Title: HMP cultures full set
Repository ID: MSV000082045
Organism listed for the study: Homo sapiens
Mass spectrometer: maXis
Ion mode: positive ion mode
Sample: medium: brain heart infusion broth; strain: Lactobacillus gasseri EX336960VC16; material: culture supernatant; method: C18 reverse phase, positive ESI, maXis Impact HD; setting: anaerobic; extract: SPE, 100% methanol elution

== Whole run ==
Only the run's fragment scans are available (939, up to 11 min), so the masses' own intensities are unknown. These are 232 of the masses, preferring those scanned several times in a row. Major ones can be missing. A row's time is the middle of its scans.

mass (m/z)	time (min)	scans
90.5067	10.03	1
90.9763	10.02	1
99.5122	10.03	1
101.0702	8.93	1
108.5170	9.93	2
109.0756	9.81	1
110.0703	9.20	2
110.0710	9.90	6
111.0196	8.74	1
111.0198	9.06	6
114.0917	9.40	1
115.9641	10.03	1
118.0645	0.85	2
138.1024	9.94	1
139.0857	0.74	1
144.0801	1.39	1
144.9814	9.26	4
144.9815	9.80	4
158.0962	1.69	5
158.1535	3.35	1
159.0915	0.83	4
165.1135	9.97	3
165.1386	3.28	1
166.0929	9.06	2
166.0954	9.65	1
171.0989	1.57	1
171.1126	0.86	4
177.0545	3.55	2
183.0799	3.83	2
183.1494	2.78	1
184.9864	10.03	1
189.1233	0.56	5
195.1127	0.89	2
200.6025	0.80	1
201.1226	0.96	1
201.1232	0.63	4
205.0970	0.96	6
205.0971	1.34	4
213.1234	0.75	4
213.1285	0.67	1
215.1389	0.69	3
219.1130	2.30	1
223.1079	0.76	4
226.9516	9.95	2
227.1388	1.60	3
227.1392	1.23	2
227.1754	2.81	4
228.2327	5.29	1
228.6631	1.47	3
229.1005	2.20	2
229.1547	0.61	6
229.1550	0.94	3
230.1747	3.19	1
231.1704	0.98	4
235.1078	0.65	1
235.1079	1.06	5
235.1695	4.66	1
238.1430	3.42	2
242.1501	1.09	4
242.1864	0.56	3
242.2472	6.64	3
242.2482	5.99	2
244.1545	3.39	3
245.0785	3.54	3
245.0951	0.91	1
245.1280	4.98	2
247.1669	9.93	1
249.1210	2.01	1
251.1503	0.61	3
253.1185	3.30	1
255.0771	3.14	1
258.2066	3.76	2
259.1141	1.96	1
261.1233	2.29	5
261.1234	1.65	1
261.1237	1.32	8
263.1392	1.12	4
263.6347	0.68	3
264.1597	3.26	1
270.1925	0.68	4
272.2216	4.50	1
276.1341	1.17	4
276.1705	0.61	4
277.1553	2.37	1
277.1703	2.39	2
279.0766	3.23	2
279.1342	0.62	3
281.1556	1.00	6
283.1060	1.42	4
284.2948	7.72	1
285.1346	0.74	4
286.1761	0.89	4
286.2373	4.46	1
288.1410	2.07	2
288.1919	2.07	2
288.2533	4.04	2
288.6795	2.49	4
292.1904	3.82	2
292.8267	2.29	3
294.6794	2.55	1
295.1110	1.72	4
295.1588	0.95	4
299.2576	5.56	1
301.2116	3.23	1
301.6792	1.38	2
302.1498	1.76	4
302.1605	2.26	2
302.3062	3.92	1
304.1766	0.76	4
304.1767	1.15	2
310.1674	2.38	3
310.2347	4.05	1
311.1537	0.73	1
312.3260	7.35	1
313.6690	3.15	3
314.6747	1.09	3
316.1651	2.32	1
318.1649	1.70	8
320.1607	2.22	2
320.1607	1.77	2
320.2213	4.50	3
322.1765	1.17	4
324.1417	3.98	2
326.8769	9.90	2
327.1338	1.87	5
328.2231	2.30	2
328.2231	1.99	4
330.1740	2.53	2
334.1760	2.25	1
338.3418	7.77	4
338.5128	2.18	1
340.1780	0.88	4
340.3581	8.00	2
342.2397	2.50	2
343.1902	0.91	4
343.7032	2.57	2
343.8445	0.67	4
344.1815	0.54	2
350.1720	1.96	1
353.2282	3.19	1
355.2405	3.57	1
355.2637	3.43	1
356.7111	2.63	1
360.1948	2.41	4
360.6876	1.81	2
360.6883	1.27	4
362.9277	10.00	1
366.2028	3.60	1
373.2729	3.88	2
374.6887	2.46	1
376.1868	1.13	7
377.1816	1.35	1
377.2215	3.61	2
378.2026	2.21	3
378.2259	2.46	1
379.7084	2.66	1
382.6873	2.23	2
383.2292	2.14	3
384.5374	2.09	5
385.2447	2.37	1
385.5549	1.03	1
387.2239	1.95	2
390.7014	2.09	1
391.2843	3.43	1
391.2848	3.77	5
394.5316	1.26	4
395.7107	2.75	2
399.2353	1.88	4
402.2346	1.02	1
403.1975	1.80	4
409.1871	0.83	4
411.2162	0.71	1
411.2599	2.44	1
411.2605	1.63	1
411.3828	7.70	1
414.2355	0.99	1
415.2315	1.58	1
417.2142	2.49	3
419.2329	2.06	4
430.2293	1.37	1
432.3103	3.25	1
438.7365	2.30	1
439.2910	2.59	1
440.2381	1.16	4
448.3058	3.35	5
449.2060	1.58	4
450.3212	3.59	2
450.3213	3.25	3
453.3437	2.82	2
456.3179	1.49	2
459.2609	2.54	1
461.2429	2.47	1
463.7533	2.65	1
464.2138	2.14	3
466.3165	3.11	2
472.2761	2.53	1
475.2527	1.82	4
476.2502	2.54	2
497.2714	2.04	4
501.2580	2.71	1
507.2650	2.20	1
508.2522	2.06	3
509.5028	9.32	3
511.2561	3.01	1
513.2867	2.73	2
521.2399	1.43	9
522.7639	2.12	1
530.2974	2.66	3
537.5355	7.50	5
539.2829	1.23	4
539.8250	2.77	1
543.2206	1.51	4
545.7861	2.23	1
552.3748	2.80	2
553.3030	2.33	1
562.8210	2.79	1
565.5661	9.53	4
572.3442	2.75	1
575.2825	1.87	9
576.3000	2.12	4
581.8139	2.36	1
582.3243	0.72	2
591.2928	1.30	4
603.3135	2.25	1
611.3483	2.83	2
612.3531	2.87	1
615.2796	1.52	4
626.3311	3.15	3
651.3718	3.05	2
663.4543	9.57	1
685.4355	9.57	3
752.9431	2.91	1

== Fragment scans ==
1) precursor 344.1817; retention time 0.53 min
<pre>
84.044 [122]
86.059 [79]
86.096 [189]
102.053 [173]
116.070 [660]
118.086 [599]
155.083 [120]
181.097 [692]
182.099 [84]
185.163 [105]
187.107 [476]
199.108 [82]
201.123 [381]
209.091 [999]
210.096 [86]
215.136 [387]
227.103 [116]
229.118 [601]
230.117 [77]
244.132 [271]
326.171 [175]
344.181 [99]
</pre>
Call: Precursor loses H2O to 326.171. Peaks explained: 209.091 C10H13N2O3+, 181.097 C9H13N2O2+, 116.070 C5H10NO2+. [M+H]+ of C15H25N3O6; a weak lead is Glu-Val-Pro, CC(C)C(NC(=O)C(N)CCC(=O)O)C(=O)N1CCCC1C(=O)O or something close to it. Class: Carboxylic acids and derivatives.

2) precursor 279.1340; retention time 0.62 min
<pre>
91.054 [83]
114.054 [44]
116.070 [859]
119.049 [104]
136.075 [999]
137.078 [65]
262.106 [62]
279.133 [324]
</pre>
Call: C14H18N2O4, seen as [M+H]+. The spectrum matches tyrosyl-proline, NC(Cc1ccc(O)cc1)C(=O)N1CCCC1C(=O)O (MSI level 2). Belongs to Carboxylic acids and derivatives.

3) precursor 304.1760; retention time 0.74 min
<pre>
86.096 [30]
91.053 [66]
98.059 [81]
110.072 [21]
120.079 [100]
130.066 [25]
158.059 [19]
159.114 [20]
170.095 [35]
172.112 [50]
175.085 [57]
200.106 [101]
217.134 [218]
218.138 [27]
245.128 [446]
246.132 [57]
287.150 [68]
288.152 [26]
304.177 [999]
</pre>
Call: Fragment formulas: 287.150 C15H19N4O2+, 245.128 C14H17N2O2+, 200.106 C13H14NO+, 175.085 C10H11N2O+, 98.059 C5H8NO+, 91.053 C7H7+. Likely N=C(N)NCCCC1NC(=O)C(Cc2ccccc2)NC1=O or a close isomer (C15H21N5O2, [M+H]+). Class: Carboxylic acids and derivatives.

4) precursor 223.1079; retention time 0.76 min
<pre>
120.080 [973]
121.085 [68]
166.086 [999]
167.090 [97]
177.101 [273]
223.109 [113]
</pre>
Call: Glycyl-L-phenylalanine, C11H14N2O3, [M+H]+, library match (level 2). SMILES NCC(=O)NC(Cc1ccccc1)C(=O)O Stereochemistry is not determined. (Organic acids and derivatives > Carboxylic acids and derivatives)

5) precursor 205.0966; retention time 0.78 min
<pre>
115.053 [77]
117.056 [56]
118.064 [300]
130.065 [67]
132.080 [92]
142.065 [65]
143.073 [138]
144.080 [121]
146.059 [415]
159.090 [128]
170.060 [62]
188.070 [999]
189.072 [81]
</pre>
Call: Level 2: Tryptophan | C11H12N2O2 | [M+H]+ | NC(Cc1c[nH]c2ccccc12)C(=O)O. Class: Indoles and derivatives.

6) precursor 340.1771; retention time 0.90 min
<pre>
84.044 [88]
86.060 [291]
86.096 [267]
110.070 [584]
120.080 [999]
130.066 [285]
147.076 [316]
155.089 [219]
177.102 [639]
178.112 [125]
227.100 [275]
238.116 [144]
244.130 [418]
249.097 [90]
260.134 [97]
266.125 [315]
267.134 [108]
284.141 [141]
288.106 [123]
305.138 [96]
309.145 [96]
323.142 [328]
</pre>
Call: [M+H]+ of C18H21N5O2; best candidate, uncertain: Alogliptin, Cn1c(=O)cc(N2CCCC(N)C2)n(Cc2ccccc2C#N)c1=O. A better scan would help confirm this.
Chance of each structure for C18H21N5O2 [M+H]+:
  Alogliptin, Cn1c(=O)cc(N2CCCC(N)C2)n(Cc2ccccc2C#N)c1=O: 55%
  none of these: 45%

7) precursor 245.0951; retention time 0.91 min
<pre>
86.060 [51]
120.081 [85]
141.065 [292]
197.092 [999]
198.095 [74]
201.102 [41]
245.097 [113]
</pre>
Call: Precursor loses CH4S to 197.092. Fragment formulas: 197.092 C9H13N2O3+, 141.065 C6H9N2O2+, 86.060 C4H8NO+. [M+H]+ of C10H16N2O3S; a weak lead is CSCCC1NC(=O)C2CC(O)CN2C1=O or something close to it. Class: Carboxylic acids and derivatives.

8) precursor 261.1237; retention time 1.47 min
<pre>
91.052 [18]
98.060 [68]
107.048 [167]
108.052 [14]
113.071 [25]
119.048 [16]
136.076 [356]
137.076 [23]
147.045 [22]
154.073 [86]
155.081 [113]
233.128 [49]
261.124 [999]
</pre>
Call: Tentative: cyclo(tyrosyl-prolyl) (C14H16N2O3, [M+H]+), O=C1C(Cc2ccc(O)cc2)N=C(O)C2CCCN12, or a close isomer. Belongs to Organic acids and derivatives / Carboxylic acids and derivatives.

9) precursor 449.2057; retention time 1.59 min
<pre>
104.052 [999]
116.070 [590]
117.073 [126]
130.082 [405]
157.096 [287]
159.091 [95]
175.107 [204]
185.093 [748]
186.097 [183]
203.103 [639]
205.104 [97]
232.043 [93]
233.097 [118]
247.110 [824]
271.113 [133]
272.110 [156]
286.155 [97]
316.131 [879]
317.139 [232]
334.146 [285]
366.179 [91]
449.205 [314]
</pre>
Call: Likely CSCCC(NC(=O)C(NC(=O)C(N)C(C)O)C(C)O)C(=O)N1CCCC1C(=O)O or a close isomer (C18H32N4O7S, [M+H]+). Class: Carboxylic acids and derivatives.

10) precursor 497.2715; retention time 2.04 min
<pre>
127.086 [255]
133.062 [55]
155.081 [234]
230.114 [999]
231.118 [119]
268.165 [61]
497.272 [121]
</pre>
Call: Fragment formulas: 268.165 C13H22N3O3+, 155.081 C7H11N2O2+, 127.086 C6H11N2O+. [M+H]+ of C22H36N6O7; a weak lead is CCC(C)C(NC(=O)C1CCCN1C(=O)CN)C(=O)N1CCCC1C(=O)NC(CC(N)=O)C(=O)O or something close to it. Class: Polypeptides.

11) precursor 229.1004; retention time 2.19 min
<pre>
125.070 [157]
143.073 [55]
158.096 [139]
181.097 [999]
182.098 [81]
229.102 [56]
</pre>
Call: Precursor loses CH4S to 181.097. [M+H]+ of C10H16N2O2S; a weak lead is cyclo(methionylpropyl), CSCCC1NC(=O)C2CCCN2C1=O or something close to it. Class: Carboxylic acids and derivatives.

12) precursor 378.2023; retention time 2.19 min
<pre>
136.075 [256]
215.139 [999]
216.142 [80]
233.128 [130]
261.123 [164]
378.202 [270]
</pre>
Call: Likely Tyr-Pro-Val, CC(C)C(NC(=O)C1CCCN1C(=O)C(N)Cc1ccc(O)cc1)C(=O)O or a close isomer (C19H27N3O5, [M+H]+). Class: Carboxylic acids and derivatives.

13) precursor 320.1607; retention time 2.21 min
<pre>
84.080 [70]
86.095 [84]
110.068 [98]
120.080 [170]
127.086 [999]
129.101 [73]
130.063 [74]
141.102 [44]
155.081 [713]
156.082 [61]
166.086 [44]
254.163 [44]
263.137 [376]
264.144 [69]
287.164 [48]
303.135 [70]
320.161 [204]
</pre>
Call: Likely Gly-Pro-Phe, NCC(=O)N1CCCC1C(=O)NC(Cc1ccccc1)C(=O)O or a close isomer (C16H21N3O4, [M+H]+). Class: Polypeptides.

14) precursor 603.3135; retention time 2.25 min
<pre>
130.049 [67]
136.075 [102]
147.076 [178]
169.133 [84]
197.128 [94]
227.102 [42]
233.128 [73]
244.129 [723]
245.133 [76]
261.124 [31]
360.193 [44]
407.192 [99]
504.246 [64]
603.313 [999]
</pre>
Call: Likely CC(C)C(N)C(=O)N1CCCC1C(=O)NC(Cc1ccc(O)cc1)C(=O)N1CCCC1C(=O)NC(CCC(N)=O)C(=O)O or a close isomer (C29H42N6O8, [M+H]+). Class: Polypeptides.

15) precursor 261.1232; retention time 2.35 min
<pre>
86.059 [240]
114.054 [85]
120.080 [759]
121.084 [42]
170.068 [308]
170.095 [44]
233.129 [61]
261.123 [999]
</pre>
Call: Formula C14H16N2O3, ion [M+H]+. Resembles cyclo(Phe-4-Hyp) (O=C1NC(Cc2ccccc2)C(=O)N2CC(O)CC12) but not peak for peak; possibly an isomer. Class: Organic acids and derivatives / Carboxylic acids and derivatives.

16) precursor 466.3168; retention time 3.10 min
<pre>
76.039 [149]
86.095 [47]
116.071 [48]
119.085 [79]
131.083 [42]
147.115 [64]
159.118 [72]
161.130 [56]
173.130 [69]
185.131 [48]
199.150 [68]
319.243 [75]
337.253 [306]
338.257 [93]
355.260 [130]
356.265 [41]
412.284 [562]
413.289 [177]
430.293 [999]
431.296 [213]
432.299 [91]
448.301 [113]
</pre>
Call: Precursor loses H2O to 448.301, 2 H2O to 430.293, 3 H2O to 412.284. [M+H]+ of C26H43NO6; a weak lead is glycohyocholic acid, CC(CCC(=O)NCC(=O)O)C1CCC2C3C(O)C(O)C4CC(O)CCC4(C)C3CCC12C or something close to it. Class: Steroids and steroid derivatives.

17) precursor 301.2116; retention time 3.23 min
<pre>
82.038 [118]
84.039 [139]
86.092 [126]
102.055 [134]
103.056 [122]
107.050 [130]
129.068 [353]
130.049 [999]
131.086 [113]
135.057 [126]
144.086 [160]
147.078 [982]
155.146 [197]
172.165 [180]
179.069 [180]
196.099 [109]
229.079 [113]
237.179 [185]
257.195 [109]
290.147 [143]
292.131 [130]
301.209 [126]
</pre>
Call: Assigned product ions: 130.049 C5H8NO3+, 129.068 C10H9+. Likely Gln-C10:0, CCCCCCCCCC(=O)NC(CCC(N)=O)C(=O)O or a close isomer (C15H28N2O4, [M+H]+).

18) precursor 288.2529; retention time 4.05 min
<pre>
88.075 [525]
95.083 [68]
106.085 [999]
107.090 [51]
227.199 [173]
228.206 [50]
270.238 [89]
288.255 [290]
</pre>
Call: [M+H]+ of C16H33NO3; a weak lead is Lauryl diethanolamide, CCCCCCCCCCCC(=O)N(CCO)CCO or something close to it. A better scan would help confirm this.
Chance of each structure for C16H33NO3 [M+H]+:
  Lauryl diethanolamide, CCCCCCCCCCCC(=O)N(CCO)CCO: 35%
  none of these: 65%

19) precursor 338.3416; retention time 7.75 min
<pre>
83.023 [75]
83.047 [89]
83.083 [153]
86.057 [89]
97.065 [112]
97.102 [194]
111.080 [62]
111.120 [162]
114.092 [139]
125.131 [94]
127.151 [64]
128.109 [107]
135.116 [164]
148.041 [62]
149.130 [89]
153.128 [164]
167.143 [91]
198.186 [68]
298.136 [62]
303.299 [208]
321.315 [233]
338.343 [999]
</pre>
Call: Precursor loses NH3 to 321.315. Probably FA 22:1 amide, C22H43NO, as [M+H]+.

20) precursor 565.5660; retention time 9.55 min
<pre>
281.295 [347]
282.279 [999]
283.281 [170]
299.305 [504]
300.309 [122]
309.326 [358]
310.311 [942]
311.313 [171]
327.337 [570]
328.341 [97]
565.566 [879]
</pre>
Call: Likely N-[2-(hexadecanoylamino)ethyl]octadecanamide, CCCCCCCCCCCCCCCCCC(=O)NCCNC(=O)CCCCCCCCCCCCCCC or a close isomer (C36H72N2O2, [M+H]+). Class: Fatty Acyls.

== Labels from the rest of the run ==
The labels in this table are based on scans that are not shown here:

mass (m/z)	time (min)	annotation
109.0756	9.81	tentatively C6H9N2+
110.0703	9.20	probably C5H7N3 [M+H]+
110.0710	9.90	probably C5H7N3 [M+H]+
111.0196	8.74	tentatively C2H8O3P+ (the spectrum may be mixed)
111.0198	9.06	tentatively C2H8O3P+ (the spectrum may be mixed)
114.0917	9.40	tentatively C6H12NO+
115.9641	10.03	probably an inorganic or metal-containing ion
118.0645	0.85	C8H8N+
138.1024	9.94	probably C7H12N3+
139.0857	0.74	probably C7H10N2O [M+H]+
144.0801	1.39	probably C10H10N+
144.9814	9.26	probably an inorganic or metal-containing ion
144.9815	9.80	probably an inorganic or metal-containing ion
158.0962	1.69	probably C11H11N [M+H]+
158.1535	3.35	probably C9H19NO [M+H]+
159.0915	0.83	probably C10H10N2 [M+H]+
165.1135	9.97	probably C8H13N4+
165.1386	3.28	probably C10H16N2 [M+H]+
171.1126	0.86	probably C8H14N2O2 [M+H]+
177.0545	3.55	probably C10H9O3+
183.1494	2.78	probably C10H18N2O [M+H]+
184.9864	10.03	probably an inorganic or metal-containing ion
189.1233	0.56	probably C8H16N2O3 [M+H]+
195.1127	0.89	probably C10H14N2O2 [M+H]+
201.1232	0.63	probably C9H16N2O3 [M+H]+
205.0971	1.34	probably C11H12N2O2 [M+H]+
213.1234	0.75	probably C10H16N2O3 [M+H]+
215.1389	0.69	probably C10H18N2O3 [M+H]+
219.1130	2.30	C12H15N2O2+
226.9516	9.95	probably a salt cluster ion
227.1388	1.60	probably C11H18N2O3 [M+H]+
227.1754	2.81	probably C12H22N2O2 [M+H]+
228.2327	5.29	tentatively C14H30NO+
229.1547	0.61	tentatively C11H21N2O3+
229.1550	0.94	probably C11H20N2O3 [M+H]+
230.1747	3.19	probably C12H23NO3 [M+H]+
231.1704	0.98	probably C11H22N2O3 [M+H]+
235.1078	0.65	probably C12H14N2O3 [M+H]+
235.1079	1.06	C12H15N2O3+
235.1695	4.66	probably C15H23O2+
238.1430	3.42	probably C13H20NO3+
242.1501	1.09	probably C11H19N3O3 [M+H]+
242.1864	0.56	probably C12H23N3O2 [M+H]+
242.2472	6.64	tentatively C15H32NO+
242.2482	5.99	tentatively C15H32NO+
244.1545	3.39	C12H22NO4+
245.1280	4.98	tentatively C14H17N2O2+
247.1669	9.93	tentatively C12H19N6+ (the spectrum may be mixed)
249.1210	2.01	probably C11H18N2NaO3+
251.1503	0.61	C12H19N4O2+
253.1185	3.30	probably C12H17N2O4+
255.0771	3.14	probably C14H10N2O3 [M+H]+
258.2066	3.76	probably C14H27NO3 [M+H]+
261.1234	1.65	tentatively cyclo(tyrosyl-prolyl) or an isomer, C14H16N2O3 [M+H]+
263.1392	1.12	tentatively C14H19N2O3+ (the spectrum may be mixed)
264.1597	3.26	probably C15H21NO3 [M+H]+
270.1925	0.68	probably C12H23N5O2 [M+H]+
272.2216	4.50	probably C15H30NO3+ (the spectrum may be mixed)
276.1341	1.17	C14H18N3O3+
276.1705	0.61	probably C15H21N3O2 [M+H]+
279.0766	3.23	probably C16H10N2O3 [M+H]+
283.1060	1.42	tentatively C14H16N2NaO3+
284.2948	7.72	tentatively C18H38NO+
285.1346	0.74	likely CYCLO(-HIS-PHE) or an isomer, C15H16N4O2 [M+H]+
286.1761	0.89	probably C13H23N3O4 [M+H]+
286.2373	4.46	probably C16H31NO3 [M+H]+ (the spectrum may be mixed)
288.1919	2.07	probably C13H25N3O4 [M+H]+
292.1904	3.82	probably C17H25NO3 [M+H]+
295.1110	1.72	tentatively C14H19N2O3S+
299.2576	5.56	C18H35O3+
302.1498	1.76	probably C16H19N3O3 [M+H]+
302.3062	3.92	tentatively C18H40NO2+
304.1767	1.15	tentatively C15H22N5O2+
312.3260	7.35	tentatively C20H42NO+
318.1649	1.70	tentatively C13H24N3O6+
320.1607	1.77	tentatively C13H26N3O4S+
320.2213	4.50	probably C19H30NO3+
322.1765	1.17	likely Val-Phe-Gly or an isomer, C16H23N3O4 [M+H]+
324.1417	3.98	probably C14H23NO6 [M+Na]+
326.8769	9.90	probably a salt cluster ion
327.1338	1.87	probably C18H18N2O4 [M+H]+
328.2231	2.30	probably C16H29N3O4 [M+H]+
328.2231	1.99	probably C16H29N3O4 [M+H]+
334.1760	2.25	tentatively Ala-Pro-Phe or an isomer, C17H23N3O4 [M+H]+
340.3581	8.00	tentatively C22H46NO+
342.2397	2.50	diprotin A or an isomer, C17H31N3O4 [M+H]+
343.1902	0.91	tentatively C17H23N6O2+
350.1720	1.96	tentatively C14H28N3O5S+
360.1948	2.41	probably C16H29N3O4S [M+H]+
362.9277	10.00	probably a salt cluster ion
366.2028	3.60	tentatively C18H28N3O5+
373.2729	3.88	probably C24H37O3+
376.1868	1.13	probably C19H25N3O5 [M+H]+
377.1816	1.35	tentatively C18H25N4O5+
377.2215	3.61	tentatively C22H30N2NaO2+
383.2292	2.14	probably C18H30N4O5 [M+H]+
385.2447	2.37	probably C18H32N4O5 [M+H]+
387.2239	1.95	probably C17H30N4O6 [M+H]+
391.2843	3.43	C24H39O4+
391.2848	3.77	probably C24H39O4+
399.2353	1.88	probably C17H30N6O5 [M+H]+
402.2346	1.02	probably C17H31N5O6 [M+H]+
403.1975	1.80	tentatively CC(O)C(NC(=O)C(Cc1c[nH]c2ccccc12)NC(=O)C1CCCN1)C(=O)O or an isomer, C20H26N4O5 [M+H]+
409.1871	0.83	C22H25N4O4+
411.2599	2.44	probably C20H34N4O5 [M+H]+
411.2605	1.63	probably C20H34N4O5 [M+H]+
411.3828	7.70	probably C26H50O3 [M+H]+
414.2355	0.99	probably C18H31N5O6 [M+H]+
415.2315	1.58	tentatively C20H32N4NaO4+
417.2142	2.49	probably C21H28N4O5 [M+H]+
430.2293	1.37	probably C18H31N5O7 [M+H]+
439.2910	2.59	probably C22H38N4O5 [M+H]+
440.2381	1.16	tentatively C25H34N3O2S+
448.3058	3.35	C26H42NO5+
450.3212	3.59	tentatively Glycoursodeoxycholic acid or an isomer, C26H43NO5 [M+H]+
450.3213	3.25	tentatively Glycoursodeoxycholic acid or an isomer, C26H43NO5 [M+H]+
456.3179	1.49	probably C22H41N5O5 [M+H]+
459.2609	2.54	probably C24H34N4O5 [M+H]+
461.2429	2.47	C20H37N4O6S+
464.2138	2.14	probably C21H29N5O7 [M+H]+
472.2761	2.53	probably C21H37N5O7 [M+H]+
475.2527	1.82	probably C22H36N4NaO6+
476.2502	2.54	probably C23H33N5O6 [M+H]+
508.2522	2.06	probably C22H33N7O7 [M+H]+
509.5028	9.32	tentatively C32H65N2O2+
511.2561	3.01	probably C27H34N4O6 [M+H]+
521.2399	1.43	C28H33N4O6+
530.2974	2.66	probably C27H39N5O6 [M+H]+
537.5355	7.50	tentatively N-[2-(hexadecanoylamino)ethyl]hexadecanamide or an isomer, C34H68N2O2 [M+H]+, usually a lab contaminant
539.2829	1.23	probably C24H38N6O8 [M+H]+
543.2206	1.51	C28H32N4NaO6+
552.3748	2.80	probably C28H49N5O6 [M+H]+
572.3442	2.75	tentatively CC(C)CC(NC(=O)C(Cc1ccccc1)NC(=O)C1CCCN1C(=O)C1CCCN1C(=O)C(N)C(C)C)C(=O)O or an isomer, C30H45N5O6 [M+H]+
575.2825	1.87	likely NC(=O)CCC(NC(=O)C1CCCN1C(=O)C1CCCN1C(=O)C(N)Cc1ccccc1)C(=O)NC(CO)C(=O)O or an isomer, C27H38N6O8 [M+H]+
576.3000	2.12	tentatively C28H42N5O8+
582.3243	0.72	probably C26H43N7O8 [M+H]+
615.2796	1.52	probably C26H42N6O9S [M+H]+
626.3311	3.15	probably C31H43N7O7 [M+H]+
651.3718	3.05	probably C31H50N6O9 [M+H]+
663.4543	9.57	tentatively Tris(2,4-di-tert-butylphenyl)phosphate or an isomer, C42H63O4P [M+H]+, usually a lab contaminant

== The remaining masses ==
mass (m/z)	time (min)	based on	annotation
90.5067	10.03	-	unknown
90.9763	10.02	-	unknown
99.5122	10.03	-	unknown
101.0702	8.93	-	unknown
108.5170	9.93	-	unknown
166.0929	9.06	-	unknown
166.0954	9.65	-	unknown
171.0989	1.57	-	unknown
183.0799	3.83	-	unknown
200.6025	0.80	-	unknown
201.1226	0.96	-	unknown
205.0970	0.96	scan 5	putatively Tryptophan, C11H12N2O2 [M+H]+
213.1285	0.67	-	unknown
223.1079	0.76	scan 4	putatively Glycyl-L-phenylalanine, C11H14N2O3 [M+H]+
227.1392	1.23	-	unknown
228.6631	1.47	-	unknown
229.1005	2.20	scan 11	tentatively cyclo(methionylpropyl) or an isomer, C10H16N2O2S [M+H]+
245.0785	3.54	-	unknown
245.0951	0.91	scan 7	tentatively CSCCC1NC(=O)C2CC(O)CN2C1=O or an isomer, C10H16N2O3S [M+H]+
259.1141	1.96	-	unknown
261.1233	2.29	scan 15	tentatively cyclo(Phe-4-Hyp) or an isomer, C14H16N2O3 [M+H]+
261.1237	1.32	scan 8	tentatively cyclo(tyrosyl-prolyl) or an isomer, C14H16N2O3 [M+H]+
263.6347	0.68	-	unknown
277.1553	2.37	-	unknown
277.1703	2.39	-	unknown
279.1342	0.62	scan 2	putatively tyrosyl-proline, C14H18N2O4 [M+H]+
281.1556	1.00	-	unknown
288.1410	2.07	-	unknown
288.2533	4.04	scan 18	tentatively Lauryl diethanolamide or an isomer, C16H33NO3 [M+H]+, usually a lab contaminant
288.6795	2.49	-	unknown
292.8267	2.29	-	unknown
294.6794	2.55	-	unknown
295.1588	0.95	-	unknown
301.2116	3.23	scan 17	likely Gln-C10:0 or an isomer, C15H28N2O4 [M+H]+
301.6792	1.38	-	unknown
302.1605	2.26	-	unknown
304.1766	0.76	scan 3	likely N=C(N)NCCCC1NC(=O)C(Cc2ccccc2)NC1=O or an isomer, C15H21N5O2 [M+H]+
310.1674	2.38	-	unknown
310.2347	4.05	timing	probably [M+Na]+ of the molecule that gives 288.2533 (tentatively Lauryl diethanolamide or an isomer), usually a lab contaminant
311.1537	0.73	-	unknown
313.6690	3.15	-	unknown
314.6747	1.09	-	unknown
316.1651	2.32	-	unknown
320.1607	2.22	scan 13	likely Gly-Pro-Phe or an isomer, C16H21N3O4 [M+H]+
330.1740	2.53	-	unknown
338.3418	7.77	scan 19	likely FA 22:1 amide, C22H43NO [M+H]+, usually a lab contaminant
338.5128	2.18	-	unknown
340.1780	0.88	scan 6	tentatively Alogliptin, C18H21N5O2 [M+H]+
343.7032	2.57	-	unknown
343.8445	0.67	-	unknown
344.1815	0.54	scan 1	tentatively Glu-Val-Pro or an isomer, C15H25N3O6 [M+H]+
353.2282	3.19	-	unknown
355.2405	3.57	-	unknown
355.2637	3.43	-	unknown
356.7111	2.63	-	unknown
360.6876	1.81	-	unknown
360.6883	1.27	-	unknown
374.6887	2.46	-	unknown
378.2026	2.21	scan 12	likely Tyr-Pro-Val or an isomer, C19H27N3O5 [M+H]+
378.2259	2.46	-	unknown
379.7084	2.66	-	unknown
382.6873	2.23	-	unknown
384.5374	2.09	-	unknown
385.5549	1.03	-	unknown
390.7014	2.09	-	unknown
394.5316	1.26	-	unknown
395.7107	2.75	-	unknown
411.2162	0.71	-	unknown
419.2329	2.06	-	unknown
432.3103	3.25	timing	probably [M+H-H2O]+ of the molecule that gives 450.3213 (tentatively Glycoursodeoxycholic acid or an isomer)
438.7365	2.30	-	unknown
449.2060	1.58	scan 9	likely CSCCC(NC(=O)C(NC(=O)C(N)C(C)O)C(C)O)C(=O)N1CCCC1C(=O)O or an isomer, C18H32N4O7S [M+H]+
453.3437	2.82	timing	probably [2M+H]+ of the molecule that gives 227.1754 (C12H22N2O2)
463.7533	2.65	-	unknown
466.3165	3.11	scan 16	tentatively glycohyocholic acid or an isomer, C26H43NO6 [M+H]+
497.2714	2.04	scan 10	tentatively CCC(C)C(NC(=O)C1CCCN1C(=O)CN)C(=O)N1CCCC1C(=O)NC(CC(N)=O)C(=O)O or an isomer, C22H36N6O7 [M+H]+
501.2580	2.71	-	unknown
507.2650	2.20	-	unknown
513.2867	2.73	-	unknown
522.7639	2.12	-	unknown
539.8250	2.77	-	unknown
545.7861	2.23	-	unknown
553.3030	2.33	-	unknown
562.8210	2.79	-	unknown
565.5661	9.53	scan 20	likely N-[2-(hexadecanoylamino)ethyl]octadecanamide or an isomer, C36H72N2O2 [M+H]+, usually a lab contaminant
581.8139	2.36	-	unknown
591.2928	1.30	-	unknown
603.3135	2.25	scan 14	likely CC(C)C(N)C(=O)N1CCCC1C(=O)NC(Cc1ccc(O)cc1)C(=O)N1CCCC1C(=O)NC(CCC(N)=O)C(=O)O or an isomer, C29H42N6O8 [M+H]+
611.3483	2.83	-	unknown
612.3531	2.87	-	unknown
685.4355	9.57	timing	probably [M+Na]+ of the molecule that gives 663.4543 (tentatively Tris(2,4-di-tert-butylphenyl)phosphate or an isomer), usually a lab contaminant
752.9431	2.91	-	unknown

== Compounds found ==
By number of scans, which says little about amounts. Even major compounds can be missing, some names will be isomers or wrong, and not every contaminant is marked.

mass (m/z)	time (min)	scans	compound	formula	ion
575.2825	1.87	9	likely NC(=O)CCC(NC(=O)C1CCCN1C(=O)C1CCCN1C(=O)C(N)Cc1ccccc1)C(=O)NC(CO)C(=O)O or an isomer	C27H38N6O8	[M+H]+
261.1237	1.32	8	tentatively cyclo(tyrosyl-prolyl) or an isomer	C14H16N2O3	[M+H]+
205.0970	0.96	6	putatively Tryptophan	C11H12N2O2	[M+H]+
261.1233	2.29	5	tentatively cyclo(Phe-4-Hyp) or an isomer	C14H16N2O3	[M+H]+
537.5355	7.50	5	tentatively N-[2-(hexadecanoylamino)ethyl]hexadecanamide or an isomer, usually a lab contaminant	C34H68N2O2	[M+H]+
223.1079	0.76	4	putatively Glycyl-L-phenylalanine	C11H14N2O3	[M+H]+
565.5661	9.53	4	likely N-[2-(hexadecanoylamino)ethyl]octadecanamide or an isomer, usually a lab contaminant	C36H72N2O2	[M+H]+
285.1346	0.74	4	likely CYCLO(-HIS-PHE) or an isomer	C15H16N4O2	[M+H]+
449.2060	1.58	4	likely CSCCC(NC(=O)C(NC(=O)C(N)C(C)O)C(C)O)C(=O)N1CCCC1C(=O)O or an isomer	C18H32N4O7S	[M+H]+
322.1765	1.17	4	likely Val-Phe-Gly or an isomer	C16H23N3O4	[M+H]+
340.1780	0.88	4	tentatively Alogliptin	C18H21N5O2	[M+H]+
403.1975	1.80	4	tentatively CC(O)C(NC(=O)C(Cc1c[nH]c2ccccc12)NC(=O)C1CCCN1)C(=O)O or an isomer	C20H26N4O5	[M+H]+
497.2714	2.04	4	tentatively CCC(C)C(NC(=O)C1CCCN1C(=O)CN)C(=O)N1CCCC1C(=O)NC(CC(N)=O)C(=O)O or an isomer	C22H36N6O7	[M+H]+
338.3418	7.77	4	likely FA 22:1 amide, usually a lab contaminant	C22H43NO	[M+H]+
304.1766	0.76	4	likely N=C(N)NCCCC1NC(=O)C(Cc2ccccc2)NC1=O or an isomer	C15H21N5O2	[M+H]+
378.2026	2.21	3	likely Tyr-Pro-Val or an isomer	C19H27N3O5	[M+H]+
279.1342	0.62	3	putatively tyrosyl-proline	C14H18N2O4	[M+H]+
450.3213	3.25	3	tentatively Glycoursodeoxycholic acid or an isomer	C26H43NO5	[M+H]+
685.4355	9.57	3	tentatively Tris(2,4-di-tert-butylphenyl)phosphate or an isomer, usually a lab contaminant	C42H63O4P	probably [M+Na]+
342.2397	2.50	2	diprotin A or an isomer	C17H31N3O4	[M+H]+
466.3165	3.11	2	tentatively glycohyocholic acid or an isomer	C26H43NO6	[M+H]+
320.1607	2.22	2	likely Gly-Pro-Phe or an isomer	C16H21N3O4	[M+H]+
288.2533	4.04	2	tentatively Lauryl diethanolamide or an isomer, usually a lab contaminant	C16H33NO3	[M+H]+
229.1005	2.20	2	tentatively cyclo(methionylpropyl) or an isomer	C10H16N2O2S	[M+H]+
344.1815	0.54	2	tentatively Glu-Val-Pro or an isomer	C15H25N3O6	[M+H]+
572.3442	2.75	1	tentatively CC(C)CC(NC(=O)C(Cc1ccccc1)NC(=O)C1CCCN1C(=O)C1CCCN1C(=O)C(N)C(C)C)C(=O)O or an isomer	C30H45N5O6	[M+H]+
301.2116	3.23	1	likely Gln-C10:0 or an isomer	C15H28N2O4	[M+H]+
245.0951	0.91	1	tentatively CSCCC1NC(=O)C2CC(O)CN2C1=O or an isomer	C10H16N2O3S	[M+H]+
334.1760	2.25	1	tentatively Ala-Pro-Phe or an isomer	C17H23N3O4	[M+H]+
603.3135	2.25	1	likely CC(C)C(N)C(=O)N1CCCC1C(=O)NC(Cc1ccc(O)cc1)C(=O)N1CCCC1C(=O)NC(CCC(N)=O)C(=O)O or an isomer	C29H42N6O8	[M+H]+